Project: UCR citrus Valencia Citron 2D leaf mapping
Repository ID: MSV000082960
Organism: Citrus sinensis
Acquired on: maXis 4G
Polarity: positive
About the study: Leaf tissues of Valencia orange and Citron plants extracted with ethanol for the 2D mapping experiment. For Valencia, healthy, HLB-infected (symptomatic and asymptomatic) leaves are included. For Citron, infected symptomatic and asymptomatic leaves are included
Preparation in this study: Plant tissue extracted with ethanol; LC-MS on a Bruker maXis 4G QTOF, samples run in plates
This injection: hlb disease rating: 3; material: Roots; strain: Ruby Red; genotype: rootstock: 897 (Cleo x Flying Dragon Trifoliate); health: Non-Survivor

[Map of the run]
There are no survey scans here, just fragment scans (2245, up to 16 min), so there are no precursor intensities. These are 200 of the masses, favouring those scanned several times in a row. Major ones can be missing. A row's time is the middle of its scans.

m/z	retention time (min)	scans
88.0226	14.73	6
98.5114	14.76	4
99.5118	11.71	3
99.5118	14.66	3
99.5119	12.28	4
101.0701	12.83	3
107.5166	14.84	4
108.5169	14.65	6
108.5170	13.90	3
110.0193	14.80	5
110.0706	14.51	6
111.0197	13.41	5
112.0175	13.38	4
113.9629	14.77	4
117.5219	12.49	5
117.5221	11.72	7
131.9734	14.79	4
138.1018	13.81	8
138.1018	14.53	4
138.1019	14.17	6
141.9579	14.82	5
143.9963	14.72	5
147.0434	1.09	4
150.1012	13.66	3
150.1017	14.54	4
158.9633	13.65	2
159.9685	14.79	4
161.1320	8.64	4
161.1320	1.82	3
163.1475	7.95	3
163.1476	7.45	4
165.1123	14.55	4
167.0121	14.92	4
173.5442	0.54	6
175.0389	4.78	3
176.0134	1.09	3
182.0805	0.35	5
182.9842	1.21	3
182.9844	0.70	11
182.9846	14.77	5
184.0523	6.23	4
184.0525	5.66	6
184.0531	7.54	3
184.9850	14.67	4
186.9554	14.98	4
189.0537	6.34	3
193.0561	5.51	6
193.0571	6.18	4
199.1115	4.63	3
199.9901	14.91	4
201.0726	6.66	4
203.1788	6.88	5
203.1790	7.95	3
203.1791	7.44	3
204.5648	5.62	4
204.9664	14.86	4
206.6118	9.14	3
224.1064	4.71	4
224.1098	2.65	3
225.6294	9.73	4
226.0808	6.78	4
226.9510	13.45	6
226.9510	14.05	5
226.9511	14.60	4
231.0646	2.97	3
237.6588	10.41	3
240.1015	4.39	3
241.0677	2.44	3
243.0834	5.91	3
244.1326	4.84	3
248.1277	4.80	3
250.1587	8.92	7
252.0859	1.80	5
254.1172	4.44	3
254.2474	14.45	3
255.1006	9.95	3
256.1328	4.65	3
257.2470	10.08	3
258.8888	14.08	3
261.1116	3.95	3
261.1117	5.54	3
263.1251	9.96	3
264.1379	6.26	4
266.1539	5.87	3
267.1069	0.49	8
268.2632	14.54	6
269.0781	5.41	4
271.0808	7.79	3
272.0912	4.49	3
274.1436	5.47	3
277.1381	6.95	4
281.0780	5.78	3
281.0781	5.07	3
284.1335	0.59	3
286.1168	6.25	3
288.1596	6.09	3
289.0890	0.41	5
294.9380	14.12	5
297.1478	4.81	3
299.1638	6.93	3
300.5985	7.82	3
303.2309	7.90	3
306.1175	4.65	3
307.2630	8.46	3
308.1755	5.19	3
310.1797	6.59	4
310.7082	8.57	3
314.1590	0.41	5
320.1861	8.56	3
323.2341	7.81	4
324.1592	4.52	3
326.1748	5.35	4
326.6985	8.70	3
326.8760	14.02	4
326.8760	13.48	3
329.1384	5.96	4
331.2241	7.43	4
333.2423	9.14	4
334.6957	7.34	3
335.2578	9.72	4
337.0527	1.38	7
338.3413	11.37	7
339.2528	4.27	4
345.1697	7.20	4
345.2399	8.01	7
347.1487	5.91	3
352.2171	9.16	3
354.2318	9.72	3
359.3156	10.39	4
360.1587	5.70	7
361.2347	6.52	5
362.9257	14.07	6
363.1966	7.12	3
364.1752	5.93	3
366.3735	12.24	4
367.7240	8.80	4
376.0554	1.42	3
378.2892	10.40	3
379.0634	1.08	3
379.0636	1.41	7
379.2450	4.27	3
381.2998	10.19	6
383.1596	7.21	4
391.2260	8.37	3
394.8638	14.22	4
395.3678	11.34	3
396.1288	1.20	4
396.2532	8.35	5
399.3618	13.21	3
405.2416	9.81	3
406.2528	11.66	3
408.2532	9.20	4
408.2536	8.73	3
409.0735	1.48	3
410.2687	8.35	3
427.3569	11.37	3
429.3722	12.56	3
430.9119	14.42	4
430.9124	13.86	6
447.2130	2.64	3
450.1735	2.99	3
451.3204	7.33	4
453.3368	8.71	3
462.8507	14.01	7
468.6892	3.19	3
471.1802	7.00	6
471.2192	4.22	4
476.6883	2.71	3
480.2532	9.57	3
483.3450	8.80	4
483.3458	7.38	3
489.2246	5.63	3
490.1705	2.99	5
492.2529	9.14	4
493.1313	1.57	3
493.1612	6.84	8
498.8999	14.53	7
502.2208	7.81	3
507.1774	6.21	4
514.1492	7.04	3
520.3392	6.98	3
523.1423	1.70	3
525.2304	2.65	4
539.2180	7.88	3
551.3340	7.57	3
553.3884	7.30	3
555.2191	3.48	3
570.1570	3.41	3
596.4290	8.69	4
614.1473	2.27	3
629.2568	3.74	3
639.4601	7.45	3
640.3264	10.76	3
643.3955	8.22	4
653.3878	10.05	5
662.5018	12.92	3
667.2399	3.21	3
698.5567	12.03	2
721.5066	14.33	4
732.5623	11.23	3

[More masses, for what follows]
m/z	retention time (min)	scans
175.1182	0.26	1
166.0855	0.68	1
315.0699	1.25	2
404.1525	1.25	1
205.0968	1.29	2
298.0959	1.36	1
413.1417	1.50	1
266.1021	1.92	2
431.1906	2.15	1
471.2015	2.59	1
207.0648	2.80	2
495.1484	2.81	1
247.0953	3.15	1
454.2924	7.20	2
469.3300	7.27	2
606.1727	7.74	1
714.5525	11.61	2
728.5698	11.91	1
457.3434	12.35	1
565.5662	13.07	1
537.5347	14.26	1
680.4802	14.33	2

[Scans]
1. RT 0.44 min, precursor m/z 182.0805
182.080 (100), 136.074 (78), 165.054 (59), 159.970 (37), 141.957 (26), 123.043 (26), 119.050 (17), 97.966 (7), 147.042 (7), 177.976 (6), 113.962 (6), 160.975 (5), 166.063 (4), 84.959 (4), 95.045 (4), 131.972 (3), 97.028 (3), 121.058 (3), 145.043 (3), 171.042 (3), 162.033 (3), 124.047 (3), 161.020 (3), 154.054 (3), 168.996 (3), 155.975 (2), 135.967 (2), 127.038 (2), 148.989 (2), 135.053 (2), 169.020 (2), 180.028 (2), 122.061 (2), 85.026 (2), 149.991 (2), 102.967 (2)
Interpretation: Best structure, with high confidence: Tyrosine, NC(Cc1ccc(O)cc1)C(=O)O (C9H11NO3, [M+H]+). Class: Carboxylic acids and derivatives.
Assigned peaks: 97.028 C5H5O2+ (C4H7NO lost); 119.050 C8H7O+ (CH5NO2 lost); 123.043 C7H7O2+ (C2H5NO lost); 136.074 C8H10NO+ tyrosine immonium; 147.042 C9H7O2+ (H2O + NH3 lost); 165.054 C9H9O3+ (NH3 lost); 182.080 precursor
Structure candidates for C9H11NO3 [M+H]+, most likely first: Tyrosine, NC(Cc1ccc(O)cc1)C(=O)O: 0.91; none of these: 0.09

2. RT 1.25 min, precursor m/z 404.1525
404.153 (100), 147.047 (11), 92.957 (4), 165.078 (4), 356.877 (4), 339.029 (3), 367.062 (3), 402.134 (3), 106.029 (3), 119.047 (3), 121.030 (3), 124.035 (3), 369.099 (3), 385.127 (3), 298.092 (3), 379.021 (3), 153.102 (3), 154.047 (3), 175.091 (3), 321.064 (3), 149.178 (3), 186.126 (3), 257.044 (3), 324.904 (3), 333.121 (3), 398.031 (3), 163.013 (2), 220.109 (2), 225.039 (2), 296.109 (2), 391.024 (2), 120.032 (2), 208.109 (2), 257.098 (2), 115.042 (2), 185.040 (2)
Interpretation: [M+Na]+ of C16H23N5O6; a weak lead is Zeatin-o-glucoside, CC(=CCNc1ncnc2nc[nH]c12)COC1OC(CO)C(O)C(O)C1O or something close to it. This ion alone may not settle the call.
Assigned peaks: 106.029 C6H4NO+; 119.047 C6H8NaO+; 153.102 C8H13N2O+; 154.047 C5H9NNaO3+; 333.121 C15H17N4O5+; 404.153 precursor

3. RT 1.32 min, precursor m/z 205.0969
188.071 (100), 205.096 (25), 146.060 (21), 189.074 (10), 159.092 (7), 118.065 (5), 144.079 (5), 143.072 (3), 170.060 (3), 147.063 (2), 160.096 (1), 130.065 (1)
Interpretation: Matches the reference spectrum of Tryptophan. Formula C11H12N2O2, ion [M+H]+, structure c1(CC(N)C(=O)O)c[nH]c2ccccc12. Could also be O=C(O)CNCc1c[nH]c2ccccc12. Belongs to Indoles and derivatives.
Assigned peaks: 118.065 C8H8N+ (C3H5NO2 lost); 144.079 C10H10N+ (CH3NO2 lost); 146.060 C9H8NO+ (C2H5NO lost); 159.092 C10H11N2+ (CH2O2 lost); 170.060 C11H8NO+ (H2O + NH3 lost); 188.071 C11H10NO2+ (NH3 lost); 205.096 precursor

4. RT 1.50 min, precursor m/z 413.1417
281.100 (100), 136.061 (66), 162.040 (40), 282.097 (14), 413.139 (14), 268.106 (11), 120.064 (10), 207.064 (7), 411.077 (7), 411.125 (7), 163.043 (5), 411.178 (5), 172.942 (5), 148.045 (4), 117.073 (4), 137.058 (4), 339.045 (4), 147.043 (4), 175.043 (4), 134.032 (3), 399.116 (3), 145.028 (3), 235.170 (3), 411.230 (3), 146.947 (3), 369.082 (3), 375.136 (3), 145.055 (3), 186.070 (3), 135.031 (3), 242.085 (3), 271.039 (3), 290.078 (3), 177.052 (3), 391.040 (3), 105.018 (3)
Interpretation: C15H20N6O8, [M+H]+: N6-Threonylcarbamoyladenosine or an isomer (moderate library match). CC(O)C(NC(=O)Nc1ncnc2c1ncn2C1OC(CO)C(O)C1O)C(=O)O. Belongs to Nucleosides, nucleotides, and analogues / Purine nucleosides.

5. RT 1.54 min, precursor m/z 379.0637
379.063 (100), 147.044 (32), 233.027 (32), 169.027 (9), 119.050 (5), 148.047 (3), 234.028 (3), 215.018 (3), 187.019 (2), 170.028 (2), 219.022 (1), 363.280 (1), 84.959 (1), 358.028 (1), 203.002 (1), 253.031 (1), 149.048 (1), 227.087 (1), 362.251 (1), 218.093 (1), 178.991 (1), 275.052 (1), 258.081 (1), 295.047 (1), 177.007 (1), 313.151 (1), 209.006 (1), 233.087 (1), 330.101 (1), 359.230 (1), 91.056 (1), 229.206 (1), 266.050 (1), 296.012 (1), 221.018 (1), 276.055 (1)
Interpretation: Tentatively Coumaroyl + C6H9O8, O=C(C=Cc1ccc(O)cc1)OC(C(=O)O)C(O)C(O)C(O)C(=O)O (C15H16O10, [M+Na]+).
Assigned peaks: 119.050 C8H7O+; 147.044 C9H7O2+; 215.018 C8H7O7+; 379.063 precursor
Structure candidates for C15H16O10 [M+Na]+, most likely first: Coumaroyl + C6H9O8, O=C(C=Cc1ccc(O)cc1)OC(C(=O)O)C(O)C(O)C(O)C(=O)O: 0.65; none of these: 0.35

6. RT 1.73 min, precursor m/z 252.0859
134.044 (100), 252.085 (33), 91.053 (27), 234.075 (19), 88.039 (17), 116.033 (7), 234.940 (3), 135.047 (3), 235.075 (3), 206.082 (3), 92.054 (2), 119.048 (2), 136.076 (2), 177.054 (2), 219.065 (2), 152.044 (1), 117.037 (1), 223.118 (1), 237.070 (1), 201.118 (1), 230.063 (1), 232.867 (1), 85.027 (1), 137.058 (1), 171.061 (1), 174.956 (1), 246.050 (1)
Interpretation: Tentative: Phenylacetylaspartic acid (C12H13NO5, [M+H]+), O=C(O)CC(NC(=O)Cc1ccccc1)C(=O)O, or a close isomer. Belongs to Organic acids and derivatives / Carboxylic acids and derivatives.
Assigned peaks: 88.039 C3H6NO2+; 91.053 C7H7+; 116.033 C4H6NO3+; 134.044 C4H8NO4+; 136.076 C8H10NO+; 206.082 C11H12NO3+ (CH2O2 lost); 234.075 C12H12NO4+ (H2O lost); 252.085 precursor

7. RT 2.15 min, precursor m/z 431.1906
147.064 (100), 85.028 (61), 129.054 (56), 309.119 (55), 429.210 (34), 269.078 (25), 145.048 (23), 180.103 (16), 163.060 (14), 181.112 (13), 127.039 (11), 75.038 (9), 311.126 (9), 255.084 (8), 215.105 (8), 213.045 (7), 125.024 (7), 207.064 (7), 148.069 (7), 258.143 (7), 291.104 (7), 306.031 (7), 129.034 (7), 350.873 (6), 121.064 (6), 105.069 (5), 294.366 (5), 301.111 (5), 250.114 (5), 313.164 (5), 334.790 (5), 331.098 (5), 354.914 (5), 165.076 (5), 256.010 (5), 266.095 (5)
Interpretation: [M+H]+ of C20H30O10; a weak lead is 2-Phenylethyl D-rutinoside, CC1OC(OCC2OC(OCCc3ccccc3)C(O)C(O)C2O)C(O)C(O)C1O or something close to it. Class: Organooxygen compounds.
Assigned peaks: 85.028 C4H5O2+; 105.069 C8H9+; 121.064 C8H9O+; 125.024 C6H5O3+; 127.039 C6H7O3+; 129.034 C9H5O+; 129.054 C6H9O3+; 145.048 C6H9O4+; 147.064 C6H11O4+; 163.060 C6H11O5+; 165.076 C6H13O5+; 207.064 C11H11O4+; 215.105 C14H15O2+; 255.084 C12H15O6+; 291.104 C12H19O8+; 301.111 C10H21O10+; 309.119 C12H21O9+; 313.164 C16H25O6+
Structure candidates for C20H30O10 [M+H]+, most likely first: 2-Phenylethyl D-rutinoside, CC1OC(OCC2OC(OCCc3ccccc3)C(O)C(O)C2O)C(O)C(O)C1O: 0.18; none of these: 0.82

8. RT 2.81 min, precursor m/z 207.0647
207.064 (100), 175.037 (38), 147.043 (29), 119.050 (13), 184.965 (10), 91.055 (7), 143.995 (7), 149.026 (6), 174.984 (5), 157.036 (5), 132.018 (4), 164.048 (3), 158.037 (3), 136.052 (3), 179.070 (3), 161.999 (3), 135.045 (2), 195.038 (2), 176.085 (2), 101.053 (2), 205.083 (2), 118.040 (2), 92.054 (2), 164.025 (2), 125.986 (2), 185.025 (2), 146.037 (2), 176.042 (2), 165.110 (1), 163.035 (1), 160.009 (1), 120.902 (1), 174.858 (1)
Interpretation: Sinapic acid, COc1cc(C=CC(=O)O)cc(OC)c1O or a close isomer (C11H12O5, [M+H-H2O]+). Class: Cinnamic acids and derivatives.
Assigned peaks: 91.055 C7H7+; 119.050 C8H7O+ (C3H4O3 lost); 135.045 C8H7O2+ (C3H4O2 lost); 147.043 C9H7O2+ (C2H4O2 lost); 175.037 C10H7O3+ (CH4O lost); 179.070 C10H11O3+ (CO lost); 207.064 precursor
Structure candidates for C11H12O5 [M+H-H2O]+, most likely first: Sinapic acid, COc1cc(C=CC(=O)O)cc(OC)c1O: 0.40; none of these: 0.60

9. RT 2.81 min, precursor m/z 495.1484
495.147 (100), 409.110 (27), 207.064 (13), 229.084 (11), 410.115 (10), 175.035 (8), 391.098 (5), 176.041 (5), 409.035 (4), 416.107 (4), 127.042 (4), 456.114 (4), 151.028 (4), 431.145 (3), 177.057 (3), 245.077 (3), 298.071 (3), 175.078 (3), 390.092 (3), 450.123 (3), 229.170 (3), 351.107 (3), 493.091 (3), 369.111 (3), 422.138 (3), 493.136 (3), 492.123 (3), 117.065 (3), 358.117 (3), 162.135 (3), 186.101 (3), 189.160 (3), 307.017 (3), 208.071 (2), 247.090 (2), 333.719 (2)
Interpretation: [M+Na]+ of C21H28O12; a weak lead is COc1cc(C=CC(=O)OCC2OC(OC(C)(C)C(=O)O)C(O)C(O)C2O)cc(OC)c1O or something close to it. Class: Cinnamic acids and derivatives. A better scan would help confirm this.
Assigned peaks: 175.035 C8H8NaO3+; 207.064 C11H11O4+; 245.077 C12H14NaO4+; 409.035 C15H14NaO12+ (C6H14 lost); 495.147 precursor

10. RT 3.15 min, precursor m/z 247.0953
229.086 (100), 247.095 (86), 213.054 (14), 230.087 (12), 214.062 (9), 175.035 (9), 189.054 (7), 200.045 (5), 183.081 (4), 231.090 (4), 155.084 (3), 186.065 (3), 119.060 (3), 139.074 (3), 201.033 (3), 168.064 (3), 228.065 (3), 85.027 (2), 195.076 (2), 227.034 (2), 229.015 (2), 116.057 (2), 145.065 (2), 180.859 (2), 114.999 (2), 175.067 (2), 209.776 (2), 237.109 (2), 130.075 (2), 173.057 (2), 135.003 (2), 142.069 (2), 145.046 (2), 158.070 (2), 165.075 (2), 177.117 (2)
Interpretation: Tentatively Marmesin, CC(C)(O)C1Cc2cc3ccc(=O)oc3cc2O1 (C14H14O4, [M+H]+). Class: Coumarins and derivatives.
Assigned peaks: 183.081 C13H11O+ (CH2O2 + H2O lost); 189.054 C11H9O3+ (C3H6O lost); 213.054 C13H9O3+; 229.086 C14H13O3+ (H2O lost); 247.095 precursor
Structure candidates for C14H14O4 [M+H]+, most likely first: Marmesin, CC(C)(O)C1Cc2cc3ccc(=O)oc3cc2O1: 0.63; Aegelinol, CC1(C)Oc2cc3oc(=O)ccc3cc2CC1O: 0.09; CC(C)(O)C1COc2cc3oc(=O)ccc3cc21: 0.03; none of these: 0.25

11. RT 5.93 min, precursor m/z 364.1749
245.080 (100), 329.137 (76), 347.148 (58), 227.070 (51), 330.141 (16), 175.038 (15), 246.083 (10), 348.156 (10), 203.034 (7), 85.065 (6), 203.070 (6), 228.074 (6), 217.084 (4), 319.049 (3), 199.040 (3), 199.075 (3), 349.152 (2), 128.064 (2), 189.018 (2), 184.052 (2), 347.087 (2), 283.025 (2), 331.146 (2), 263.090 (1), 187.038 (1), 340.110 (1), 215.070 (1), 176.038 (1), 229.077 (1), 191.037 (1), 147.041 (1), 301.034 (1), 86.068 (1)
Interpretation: [M+NH4]+ of C19H22O6; a weak lead is CC(C)CC(=O)OC1C(O)c2c(ccc3ccc(=O)oc23)OC1(C)C or something close to it. Class: Coumarins and derivatives.
Assigned peaks: 85.065 C5H9O+; 175.038 C10H7O3+; 203.034 C11H7O4+; 203.070 C12H11O3+; 245.080 C14H13O4+; 329.137 C19H21O5+ (H2O + NH3 lost); 347.148 C19H23O6+ (NH3 lost)
Structure candidates for C19H22O6 [M+NH4]+, most likely first: CC(C)CC(=O)OC1C(O)c2c(ccc3ccc(=O)oc23)OC1(C)C: 0.34; CC(C)CC(=O)OC1c2c(ccc3ccc(=O)oc23)OC(C)(C)C1O: 0.08; CCC(C)C(=O)OC1C(O)c2c(ccc3ccc(=O)oc23)OC1(C)C: 0.06; CCC(C)C(=O)OC1c2c(ccc3ccc(=O)oc23)OC(C)(C)C1O: 0.03; none of these: 0.49

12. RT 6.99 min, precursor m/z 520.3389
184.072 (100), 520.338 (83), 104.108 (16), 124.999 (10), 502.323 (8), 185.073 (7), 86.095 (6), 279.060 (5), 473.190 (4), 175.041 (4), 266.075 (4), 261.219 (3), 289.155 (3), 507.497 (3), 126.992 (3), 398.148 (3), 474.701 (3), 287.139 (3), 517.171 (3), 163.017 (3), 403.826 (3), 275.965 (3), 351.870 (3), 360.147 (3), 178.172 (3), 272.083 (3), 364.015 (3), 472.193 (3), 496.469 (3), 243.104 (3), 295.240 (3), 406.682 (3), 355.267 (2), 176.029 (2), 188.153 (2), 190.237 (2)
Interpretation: [M+H]+ of LPC 18:2, C26H50NO7P (rule-based lipid annotation).
Assigned peaks: 86.095 C5H12N+; 104.108 C5H14NO+; 124.999 C2H6O4P+; 184.072 C5H15NO4P+; 279.060 C10H16O7P+; 502.323 C26H49NO6P+ (H2O lost); 520.338 precursor

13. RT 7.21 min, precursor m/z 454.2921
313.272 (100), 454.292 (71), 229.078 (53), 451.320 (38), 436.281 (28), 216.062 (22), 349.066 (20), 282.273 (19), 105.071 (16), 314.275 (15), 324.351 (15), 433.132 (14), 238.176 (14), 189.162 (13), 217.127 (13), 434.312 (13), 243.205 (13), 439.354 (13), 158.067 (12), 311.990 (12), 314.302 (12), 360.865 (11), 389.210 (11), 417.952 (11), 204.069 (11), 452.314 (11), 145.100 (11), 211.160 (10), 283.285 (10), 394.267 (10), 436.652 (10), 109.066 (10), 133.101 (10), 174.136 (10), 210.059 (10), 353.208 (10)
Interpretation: Lipid: LPE 16:0 (C21H44NO7P, [M+H]+).
Assigned peaks: 105.071 C8H9+; 133.101 C10H13+; 145.100 C11H13+; 189.162 C14H21+; 216.062 C5H15NO6P+; 313.272 C19H37O3+; 314.302 C19H40NO2+; 353.208 C16H34O6P+; 394.267 C19H41NO5P+ (C2H4O2 lost); 436.281 C21H43NO6P+ (H2O lost); 454.292 precursor

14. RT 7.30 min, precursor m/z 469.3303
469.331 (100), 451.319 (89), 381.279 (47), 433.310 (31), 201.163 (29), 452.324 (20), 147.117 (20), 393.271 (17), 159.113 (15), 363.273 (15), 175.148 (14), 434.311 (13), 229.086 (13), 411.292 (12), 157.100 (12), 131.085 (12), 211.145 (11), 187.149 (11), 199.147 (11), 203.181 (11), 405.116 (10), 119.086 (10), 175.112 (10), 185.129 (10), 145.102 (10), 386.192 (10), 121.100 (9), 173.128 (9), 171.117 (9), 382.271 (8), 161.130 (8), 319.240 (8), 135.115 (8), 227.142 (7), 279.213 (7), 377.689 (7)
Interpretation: [M+H-H2O]+ of C30H46O5; a weak lead is 11-Anhydro-16-oxoalisol A, CC(CC(O)C(O)C(C)(C)O)C1=C2C=CC3C4(C)CCC(=O)C(C)(C)C4CCC3(C)C2(C)CC1=O or something close to it. Class: Prenol lipids.
Assigned peaks: 119.086 C9H11+; 121.100 C9H13+; 131.085 C10H11+; 135.115 C10H15+; 145.102 C11H13+; 147.117 C11H15+; 157.100 C12H13+; 171.117 C13H15+; 175.112 C12H15O+; 175.148 C13H19+; 187.149 C14H19+; 199.147 C15H19+; 201.163 C15H21+; 227.142 C16H19O+; 229.086 C14H13O3+; 319.240 C24H31+; 381.279 C26H37O2+ (C4H8O2 lost); 433.310 C30H41O2+ (2 H2O lost); 451.319 C30H43O3+ (H2O lost); 469.331 precursor
Structure candidates for C30H46O5 [M+H-H2O]+, most likely first: 11-Anhydro-16-oxoalisol A, CC(CC(O)C(O)C(C)(C)O)C1=C2C=CC3C4(C)CCC(=O)C(C)(C)C4CCC3(C)C2(C)CC1=O: 0.41; none of these: 0.59

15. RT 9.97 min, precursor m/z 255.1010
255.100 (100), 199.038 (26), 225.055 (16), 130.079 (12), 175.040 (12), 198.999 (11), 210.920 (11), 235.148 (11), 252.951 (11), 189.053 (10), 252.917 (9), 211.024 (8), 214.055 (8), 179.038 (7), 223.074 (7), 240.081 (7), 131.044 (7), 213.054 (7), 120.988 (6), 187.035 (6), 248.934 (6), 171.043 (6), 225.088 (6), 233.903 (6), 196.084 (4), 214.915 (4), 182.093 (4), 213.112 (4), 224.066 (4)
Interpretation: Tentatively 3-(alpha,alpha-dimethylallyl)psoralen, C=CC(C)(C)c1cc2cc3ccoc3cc2oc1=O (C16H14O3, [M+H]+).

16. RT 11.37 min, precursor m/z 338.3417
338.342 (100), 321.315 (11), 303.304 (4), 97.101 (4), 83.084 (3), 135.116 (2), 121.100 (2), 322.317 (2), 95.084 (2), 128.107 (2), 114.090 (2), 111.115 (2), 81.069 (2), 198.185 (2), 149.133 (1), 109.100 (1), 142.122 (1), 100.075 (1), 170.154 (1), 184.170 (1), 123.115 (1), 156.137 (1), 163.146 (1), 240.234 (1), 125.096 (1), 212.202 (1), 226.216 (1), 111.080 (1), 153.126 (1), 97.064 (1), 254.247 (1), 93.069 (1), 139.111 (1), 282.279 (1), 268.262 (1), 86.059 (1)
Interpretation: Lipid FA 22:1 amide (C22H43NO, [M+H]+), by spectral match. Compound class: fatty acid amide.
Assigned peaks: 81.069 C6H9+; 83.084 C6H11+; 86.059 C4H8NO+; 93.069 C7H9+; 95.084 C7H11+; 97.064 C6H9O+; 97.101 C7H13+; 100.075 C5H10NO+; 109.100 C8H13+; 111.080 C7H11O+; 111.115 C8H15+; 114.090 C6H12NO+; 121.100 C9H13+; 123.115 C9H15+; 125.096 C8H13O+; 128.107 C7H14NO+; 135.116 C10H15+; 139.111 C9H15O+; 142.122 C8H16NO+; 149.133 C11H17+; 153.126 C10H17O+; 156.137 C9H18NO+; 170.154 C10H20NO+; 184.170 C11H22NO+; 198.185 C12H24NO+; 212.202 C13H26NO+; 226.216 C14H28NO+; 254.247 C16H32NO+ (C6H12 lost); 268.262 C17H34NO+ (C5H10 lost); 282.279 C18H36NO+ (C4H8 lost); 303.304 C22H39+ (H2O + NH3 lost); 321.315 C22H41O+ (NH3 lost); 338.342 precursor

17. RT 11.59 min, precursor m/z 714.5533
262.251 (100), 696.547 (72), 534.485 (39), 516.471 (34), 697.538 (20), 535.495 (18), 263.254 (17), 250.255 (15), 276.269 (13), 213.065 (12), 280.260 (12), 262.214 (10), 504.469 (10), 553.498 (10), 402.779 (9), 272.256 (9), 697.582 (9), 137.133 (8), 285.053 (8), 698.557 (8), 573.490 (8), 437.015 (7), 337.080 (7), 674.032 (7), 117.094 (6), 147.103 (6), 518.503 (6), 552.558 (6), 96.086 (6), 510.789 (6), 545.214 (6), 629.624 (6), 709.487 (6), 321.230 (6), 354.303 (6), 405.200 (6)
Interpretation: Tentatively the lipid HexCer 34:2;O3 (C40H75NO9, [M+H]+).
Assigned peaks: 137.133 C10H17+; 262.214 C17H28NO+; 262.251 C18H32N+; 272.256 C16H34NO2+; 276.269 C19H34N+; 534.485 C34H64NO3+; 553.498 C38H65O2+; 573.490 C37H65O4+

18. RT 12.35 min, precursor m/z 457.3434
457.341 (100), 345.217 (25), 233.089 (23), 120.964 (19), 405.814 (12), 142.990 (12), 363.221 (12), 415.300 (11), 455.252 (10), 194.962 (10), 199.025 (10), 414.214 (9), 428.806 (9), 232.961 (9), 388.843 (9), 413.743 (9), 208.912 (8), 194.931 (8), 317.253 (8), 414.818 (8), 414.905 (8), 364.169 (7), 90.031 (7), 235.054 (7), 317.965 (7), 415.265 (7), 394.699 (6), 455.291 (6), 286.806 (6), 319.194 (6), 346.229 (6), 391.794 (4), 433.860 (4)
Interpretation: Tentatively Tris(2-ethylhexyl)phosphate, CCCCC(CC)COP(=O)(OCC(CC)CCCC)OCC(CC)CCCC (C24H51O4P, [M+Na]+).

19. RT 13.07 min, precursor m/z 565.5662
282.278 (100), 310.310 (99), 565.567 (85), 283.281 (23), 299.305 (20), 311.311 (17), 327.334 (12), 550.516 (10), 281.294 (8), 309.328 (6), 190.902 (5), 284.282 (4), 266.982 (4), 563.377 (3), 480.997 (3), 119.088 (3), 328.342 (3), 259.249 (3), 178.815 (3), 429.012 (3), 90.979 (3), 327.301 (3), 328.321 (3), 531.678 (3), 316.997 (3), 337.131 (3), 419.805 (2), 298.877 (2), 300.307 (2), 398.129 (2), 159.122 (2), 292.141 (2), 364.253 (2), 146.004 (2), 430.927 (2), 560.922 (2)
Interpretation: Likely N-[2-(hexadecanoylamino)ethyl]octadecanamide, CCCCCCCCCCCCCCCCCC(=O)NCCNC(=O)CCCCCCCCCCCCCCC or a close isomer (C36H72N2O2, [M+H]+).
Assigned peaks: 281.294 C18H37N2+; 282.278 C18H36NO+; 299.305 C18H39N2O+; 309.328 C20H41N2+; 310.310 C20H40NO+; 327.334 C20H43N2O+; 565.567 precursor

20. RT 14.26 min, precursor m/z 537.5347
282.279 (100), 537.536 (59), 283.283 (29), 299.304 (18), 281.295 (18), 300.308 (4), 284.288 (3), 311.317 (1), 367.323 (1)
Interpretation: [M+H]+ of C34H68N2O2; a weak lead is N-[2-(hexadecanoylamino)ethyl]hexadecanamide, CCCCCCCCCCCCCCCC(=O)NCCNC(=O)CCCCCCCCCCCCCCC or something close to it. Class: Fatty Acyls.
Assigned peaks: 281.295 C18H37N2+; 282.279 C18H36NO+; 299.304 C18H39N2O+; 537.536 precursor

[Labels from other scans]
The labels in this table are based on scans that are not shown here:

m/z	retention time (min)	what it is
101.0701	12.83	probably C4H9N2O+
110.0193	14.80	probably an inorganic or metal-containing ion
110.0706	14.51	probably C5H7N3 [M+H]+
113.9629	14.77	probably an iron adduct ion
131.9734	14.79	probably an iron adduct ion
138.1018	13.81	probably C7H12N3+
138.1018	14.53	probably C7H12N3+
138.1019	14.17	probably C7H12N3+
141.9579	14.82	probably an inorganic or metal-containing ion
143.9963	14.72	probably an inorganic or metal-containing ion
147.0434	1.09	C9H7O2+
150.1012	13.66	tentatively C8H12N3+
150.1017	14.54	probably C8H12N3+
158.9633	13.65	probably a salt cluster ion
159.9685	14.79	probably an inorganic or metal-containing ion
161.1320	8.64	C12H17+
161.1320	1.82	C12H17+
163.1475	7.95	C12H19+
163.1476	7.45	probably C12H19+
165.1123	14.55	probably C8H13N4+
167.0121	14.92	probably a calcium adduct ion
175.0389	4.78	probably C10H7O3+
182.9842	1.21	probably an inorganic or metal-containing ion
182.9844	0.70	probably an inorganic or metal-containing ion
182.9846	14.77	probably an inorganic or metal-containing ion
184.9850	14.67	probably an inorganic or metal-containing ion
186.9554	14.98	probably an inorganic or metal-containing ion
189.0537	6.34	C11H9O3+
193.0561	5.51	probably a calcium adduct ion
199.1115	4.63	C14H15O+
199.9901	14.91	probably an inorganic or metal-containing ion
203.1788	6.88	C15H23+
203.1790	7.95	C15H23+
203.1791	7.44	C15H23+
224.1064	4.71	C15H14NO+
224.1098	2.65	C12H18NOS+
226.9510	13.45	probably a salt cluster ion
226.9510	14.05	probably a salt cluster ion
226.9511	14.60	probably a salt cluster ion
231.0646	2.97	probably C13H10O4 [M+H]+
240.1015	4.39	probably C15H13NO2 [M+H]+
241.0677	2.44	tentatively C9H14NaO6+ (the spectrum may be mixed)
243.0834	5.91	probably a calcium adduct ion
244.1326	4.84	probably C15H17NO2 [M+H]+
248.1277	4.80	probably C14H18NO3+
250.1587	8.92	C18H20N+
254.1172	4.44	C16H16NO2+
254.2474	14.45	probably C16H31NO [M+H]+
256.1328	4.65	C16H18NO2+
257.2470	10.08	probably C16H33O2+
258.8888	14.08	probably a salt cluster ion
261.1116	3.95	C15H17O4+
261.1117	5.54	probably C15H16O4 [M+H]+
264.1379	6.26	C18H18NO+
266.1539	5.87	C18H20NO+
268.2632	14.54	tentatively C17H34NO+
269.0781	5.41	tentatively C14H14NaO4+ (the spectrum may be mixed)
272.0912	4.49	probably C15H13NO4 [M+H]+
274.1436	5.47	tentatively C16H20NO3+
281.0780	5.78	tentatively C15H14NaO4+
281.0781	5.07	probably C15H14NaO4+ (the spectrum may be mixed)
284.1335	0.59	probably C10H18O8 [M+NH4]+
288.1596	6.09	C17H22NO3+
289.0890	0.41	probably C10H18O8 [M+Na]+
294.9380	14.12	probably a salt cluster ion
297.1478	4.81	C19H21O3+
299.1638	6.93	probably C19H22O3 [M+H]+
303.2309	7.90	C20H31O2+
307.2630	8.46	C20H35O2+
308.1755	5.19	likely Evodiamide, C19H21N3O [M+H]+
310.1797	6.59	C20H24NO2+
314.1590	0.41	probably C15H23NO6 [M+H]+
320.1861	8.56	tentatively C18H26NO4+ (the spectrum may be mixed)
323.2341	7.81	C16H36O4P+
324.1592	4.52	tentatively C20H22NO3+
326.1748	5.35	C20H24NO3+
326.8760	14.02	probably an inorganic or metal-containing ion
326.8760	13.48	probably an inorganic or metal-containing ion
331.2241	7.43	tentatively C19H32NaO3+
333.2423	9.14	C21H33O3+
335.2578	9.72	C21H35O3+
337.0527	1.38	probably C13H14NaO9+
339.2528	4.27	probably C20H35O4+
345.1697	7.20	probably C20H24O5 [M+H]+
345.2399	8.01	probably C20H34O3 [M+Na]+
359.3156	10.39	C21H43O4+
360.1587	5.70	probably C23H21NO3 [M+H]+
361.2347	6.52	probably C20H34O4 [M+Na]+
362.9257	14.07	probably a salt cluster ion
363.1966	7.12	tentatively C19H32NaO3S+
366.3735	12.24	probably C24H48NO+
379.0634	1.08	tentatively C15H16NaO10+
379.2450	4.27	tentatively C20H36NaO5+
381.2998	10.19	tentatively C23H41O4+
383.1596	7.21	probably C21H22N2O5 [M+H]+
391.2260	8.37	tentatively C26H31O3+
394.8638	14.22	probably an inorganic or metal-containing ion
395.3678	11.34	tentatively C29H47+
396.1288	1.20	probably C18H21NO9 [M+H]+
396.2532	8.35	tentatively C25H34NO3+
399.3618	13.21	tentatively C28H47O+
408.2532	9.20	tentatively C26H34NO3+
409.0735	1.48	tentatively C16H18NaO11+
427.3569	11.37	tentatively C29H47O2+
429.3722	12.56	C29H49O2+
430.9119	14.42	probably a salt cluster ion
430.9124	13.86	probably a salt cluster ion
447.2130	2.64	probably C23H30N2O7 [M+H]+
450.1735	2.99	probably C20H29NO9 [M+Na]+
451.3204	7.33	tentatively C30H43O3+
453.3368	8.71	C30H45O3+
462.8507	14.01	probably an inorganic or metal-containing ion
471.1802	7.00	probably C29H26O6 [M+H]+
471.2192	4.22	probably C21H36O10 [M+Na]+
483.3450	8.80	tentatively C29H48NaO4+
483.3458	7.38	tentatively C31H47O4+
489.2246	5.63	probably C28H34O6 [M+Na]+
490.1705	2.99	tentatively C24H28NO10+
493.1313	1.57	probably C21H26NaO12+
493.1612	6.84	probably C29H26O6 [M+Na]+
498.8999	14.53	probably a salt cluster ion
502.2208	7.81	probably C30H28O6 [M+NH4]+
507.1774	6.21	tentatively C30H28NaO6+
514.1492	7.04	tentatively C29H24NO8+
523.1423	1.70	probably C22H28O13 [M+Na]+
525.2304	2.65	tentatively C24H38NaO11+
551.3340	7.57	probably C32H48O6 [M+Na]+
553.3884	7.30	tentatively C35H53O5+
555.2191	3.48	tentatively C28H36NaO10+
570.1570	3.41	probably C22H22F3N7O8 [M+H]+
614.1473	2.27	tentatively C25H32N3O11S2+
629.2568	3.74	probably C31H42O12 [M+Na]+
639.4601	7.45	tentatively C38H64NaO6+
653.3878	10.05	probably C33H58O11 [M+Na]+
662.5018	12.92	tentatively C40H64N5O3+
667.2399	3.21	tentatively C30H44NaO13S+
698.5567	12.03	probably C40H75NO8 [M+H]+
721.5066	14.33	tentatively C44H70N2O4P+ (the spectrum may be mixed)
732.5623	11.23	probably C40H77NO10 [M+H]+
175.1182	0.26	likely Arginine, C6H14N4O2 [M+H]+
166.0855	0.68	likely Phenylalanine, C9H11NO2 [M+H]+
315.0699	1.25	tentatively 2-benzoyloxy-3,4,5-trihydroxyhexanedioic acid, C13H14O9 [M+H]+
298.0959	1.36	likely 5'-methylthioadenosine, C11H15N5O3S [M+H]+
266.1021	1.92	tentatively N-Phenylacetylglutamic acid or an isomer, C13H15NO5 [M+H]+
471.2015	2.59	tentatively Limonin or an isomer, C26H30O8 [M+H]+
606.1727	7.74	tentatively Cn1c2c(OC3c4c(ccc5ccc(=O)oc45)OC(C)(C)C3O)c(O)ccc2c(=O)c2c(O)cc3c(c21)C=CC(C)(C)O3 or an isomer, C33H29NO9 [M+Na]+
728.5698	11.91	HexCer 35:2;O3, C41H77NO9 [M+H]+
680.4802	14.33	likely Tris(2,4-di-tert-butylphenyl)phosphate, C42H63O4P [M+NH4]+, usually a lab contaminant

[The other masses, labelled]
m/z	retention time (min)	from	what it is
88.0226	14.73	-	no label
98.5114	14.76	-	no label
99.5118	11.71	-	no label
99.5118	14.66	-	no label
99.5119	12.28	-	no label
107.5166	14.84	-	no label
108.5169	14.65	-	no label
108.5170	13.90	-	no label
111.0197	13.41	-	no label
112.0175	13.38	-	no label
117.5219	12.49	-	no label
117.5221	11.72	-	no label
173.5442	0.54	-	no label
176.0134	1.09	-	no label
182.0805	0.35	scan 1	Tyrosine, C9H11NO3 [M+H]+
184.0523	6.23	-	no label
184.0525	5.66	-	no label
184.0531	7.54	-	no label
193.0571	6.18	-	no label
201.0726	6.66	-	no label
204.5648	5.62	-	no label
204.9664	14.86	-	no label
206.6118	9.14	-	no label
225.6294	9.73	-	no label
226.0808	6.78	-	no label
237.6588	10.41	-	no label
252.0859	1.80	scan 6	tentatively Phenylacetylaspartic acid or an isomer, C12H13NO5 [M+H]+
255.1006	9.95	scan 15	tentatively 3-(alpha,alpha-dimethylallyl)psoralen, C16H14O3 [M+H]+
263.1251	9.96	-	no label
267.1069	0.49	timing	probably [M+H]+ of the molecule that gives 289.0890 (C10H18O8)
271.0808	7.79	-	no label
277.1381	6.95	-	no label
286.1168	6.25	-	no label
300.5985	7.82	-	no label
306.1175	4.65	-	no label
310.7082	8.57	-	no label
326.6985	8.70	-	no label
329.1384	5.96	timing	probably [M+H-H2O]+ of the molecule that gives 364.1752 (C19H22O6)
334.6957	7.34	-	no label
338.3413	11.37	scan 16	putatively FA 22:1 amide, C22H43NO [M+H]+, usually a lab contaminant
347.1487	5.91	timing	probably [M+H]+ of the molecule that gives 364.1752 (C19H22O6)
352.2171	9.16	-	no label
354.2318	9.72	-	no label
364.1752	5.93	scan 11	tentatively CC(C)CC(=O)OC1C(O)c2c(ccc3ccc(=O)oc23)OC1(C)C or an isomer, C19H22O6 [M+NH4]+
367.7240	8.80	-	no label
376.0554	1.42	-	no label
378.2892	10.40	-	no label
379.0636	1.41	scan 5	tentatively Coumaroyl + C6H9O8, C15H16O10 [M+Na]+
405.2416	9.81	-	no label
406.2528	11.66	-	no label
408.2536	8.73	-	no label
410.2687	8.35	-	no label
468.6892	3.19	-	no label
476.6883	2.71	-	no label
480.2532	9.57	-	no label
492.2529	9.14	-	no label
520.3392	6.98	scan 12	LPC 18:2, C26H50NO7P [M+H]+
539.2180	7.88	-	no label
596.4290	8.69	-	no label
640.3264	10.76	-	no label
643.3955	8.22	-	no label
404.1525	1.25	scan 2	tentatively Zeatin-o-glucoside or an isomer, C16H23N5O6 [M+Na]+
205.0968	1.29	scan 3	putatively Tryptophan or an isomer, C11H12N2O2 [M+H]+
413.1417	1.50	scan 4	tentatively N6-Threonylcarbamoyladenosine or an isomer, C15H20N6O8 [M+H]+
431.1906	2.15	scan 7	tentatively 2-Phenylethyl D-rutinoside or an isomer, C20H30O10 [M+H]+
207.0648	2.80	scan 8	Sinapic acid or an isomer, C11H12O5 [M+H-H2O]+
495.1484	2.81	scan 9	tentatively COc1cc(C=CC(=O)OCC2OC(OC(C)(C)C(=O)O)C(O)C(O)C2O)cc(OC)c1O or an isomer, C21H28O12 [M+Na]+
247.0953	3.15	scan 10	tentatively Marmesin, C14H14O4 [M+H]+
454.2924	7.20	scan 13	LPE 16:0, C21H44NO7P [M+H]+
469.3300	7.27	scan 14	tentatively 11-Anhydro-16-oxoalisol A or an isomer, C30H46O5 [M+H-H2O]+
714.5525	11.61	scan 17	tentatively HexCer 34:2;O3, C40H75NO9 [M+H]+
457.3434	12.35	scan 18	tentatively Tris(2-ethylhexyl)phosphate, C24H51O4P [M+Na]+, usually a lab contaminant
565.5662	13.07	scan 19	likely N-[2-(hexadecanoylamino)ethyl]octadecanamide or an isomer, C36H72N2O2 [M+H]+, usually a lab contaminant
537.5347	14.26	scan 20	tentatively N-[2-(hexadecanoylamino)ethyl]hexadecanamide or an isomer, C34H68N2O2 [M+H]+, usually a lab contaminant

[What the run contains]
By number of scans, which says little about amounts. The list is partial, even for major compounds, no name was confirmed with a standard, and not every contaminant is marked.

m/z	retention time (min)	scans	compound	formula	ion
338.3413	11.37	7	putatively FA 22:1 amide, usually a lab contaminant	C22H43NO	[M+H]+
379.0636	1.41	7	tentatively Coumaroyl + C6H9O8	C15H16O10	[M+Na]+
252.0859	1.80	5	tentatively Phenylacetylaspartic acid or an isomer	C12H13NO5	[M+H]+
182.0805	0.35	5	Tyrosine	C9H11NO3	[M+H]+
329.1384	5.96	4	tentatively CC(C)CC(=O)OC1C(O)c2c(ccc3ccc(=O)oc23)OC1(C)C or an isomer	C19H22O6	probably [M+H-H2O]+
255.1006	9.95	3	tentatively 3-(alpha,alpha-dimethylallyl)psoralen	C16H14O3	[M+H]+
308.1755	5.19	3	likely Evodiamide	C19H21N3O	[M+H]+
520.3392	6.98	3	LPC 18:2	C26H50NO7P	[M+H]+
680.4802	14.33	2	likely Tris(2,4-di-tert-butylphenyl)phosphate, usually a lab contaminant	C42H63O4P	[M+NH4]+
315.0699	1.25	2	tentatively 2-benzoyloxy-3,4,5-trihydroxyhexanedioic acid	C13H14O9	[M+H]+
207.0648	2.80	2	Sinapic acid or an isomer	C11H12O5	[M+H-H2O]+
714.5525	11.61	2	tentatively HexCer 34:2;O3	C40H75NO9	[M+H]+
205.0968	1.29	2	putatively Tryptophan or an isomer	C11H12N2O2	[M+H]+
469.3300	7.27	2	tentatively 11-Anhydro-16-oxoalisol A or an isomer	C30H46O5	[M+H-H2O]+
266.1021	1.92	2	tentatively N-Phenylacetylglutamic acid or an isomer	C13H15NO5	[M+H]+
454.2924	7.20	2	LPE 16:0	C21H44NO7P	[M+H]+
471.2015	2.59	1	tentatively Limonin or an isomer	C26H30O8	[M+H]+
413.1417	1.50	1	tentatively N6-Threonylcarbamoyladenosine or an isomer	C15H20N6O8	[M+H]+
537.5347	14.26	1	tentatively N-[2-(hexadecanoylamino)ethyl]hexadecanamide or an isomer, usually a lab contaminant	C34H68N2O2	[M+H]+
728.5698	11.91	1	HexCer 35:2;O3	C41H77NO9	[M+H]+
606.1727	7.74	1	tentatively Cn1c2c(OC3c4c(ccc5ccc(=O)oc45)OC(C)(C)C3O)c(O)ccc2c(=O)c2c(O)cc3c(c21)C=CC(C)(C)O3 or an isomer	C33H29NO9	[M+Na]+
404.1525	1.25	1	tentatively Zeatin-o-glucoside or an isomer	C16H23N5O6	[M+Na]+
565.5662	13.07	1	likely N-[2-(hexadecanoylamino)ethyl]octadecanamide or an isomer, usually a lab contaminant	C36H72N2O2	[M+H]+
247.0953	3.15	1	tentatively Marmesin	C14H14O4	[M+H]+
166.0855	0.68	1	likely Phenylalanine	C9H11NO2	[M+H]+
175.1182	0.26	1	likely Arginine	C6H14N4O2	[M+H]+
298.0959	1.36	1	likely 5'-methylthioadenosine	C11H15N5O3S	[M+H]+
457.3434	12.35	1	tentatively Tris(2-ethylhexyl)phosphate, usually a lab contaminant	C24H51O4P	[M+Na]+
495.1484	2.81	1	tentatively COc1cc(C=CC(=O)OCC2OC(OC(C)(C)C(=O)O)C(O)C(O)C2O)cc(OC)c1O or an isomer	C21H28O12	[M+Na]+
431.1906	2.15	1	tentatively 2-Phenylethyl D-rutinoside or an isomer	C20H30O10	[M+H]+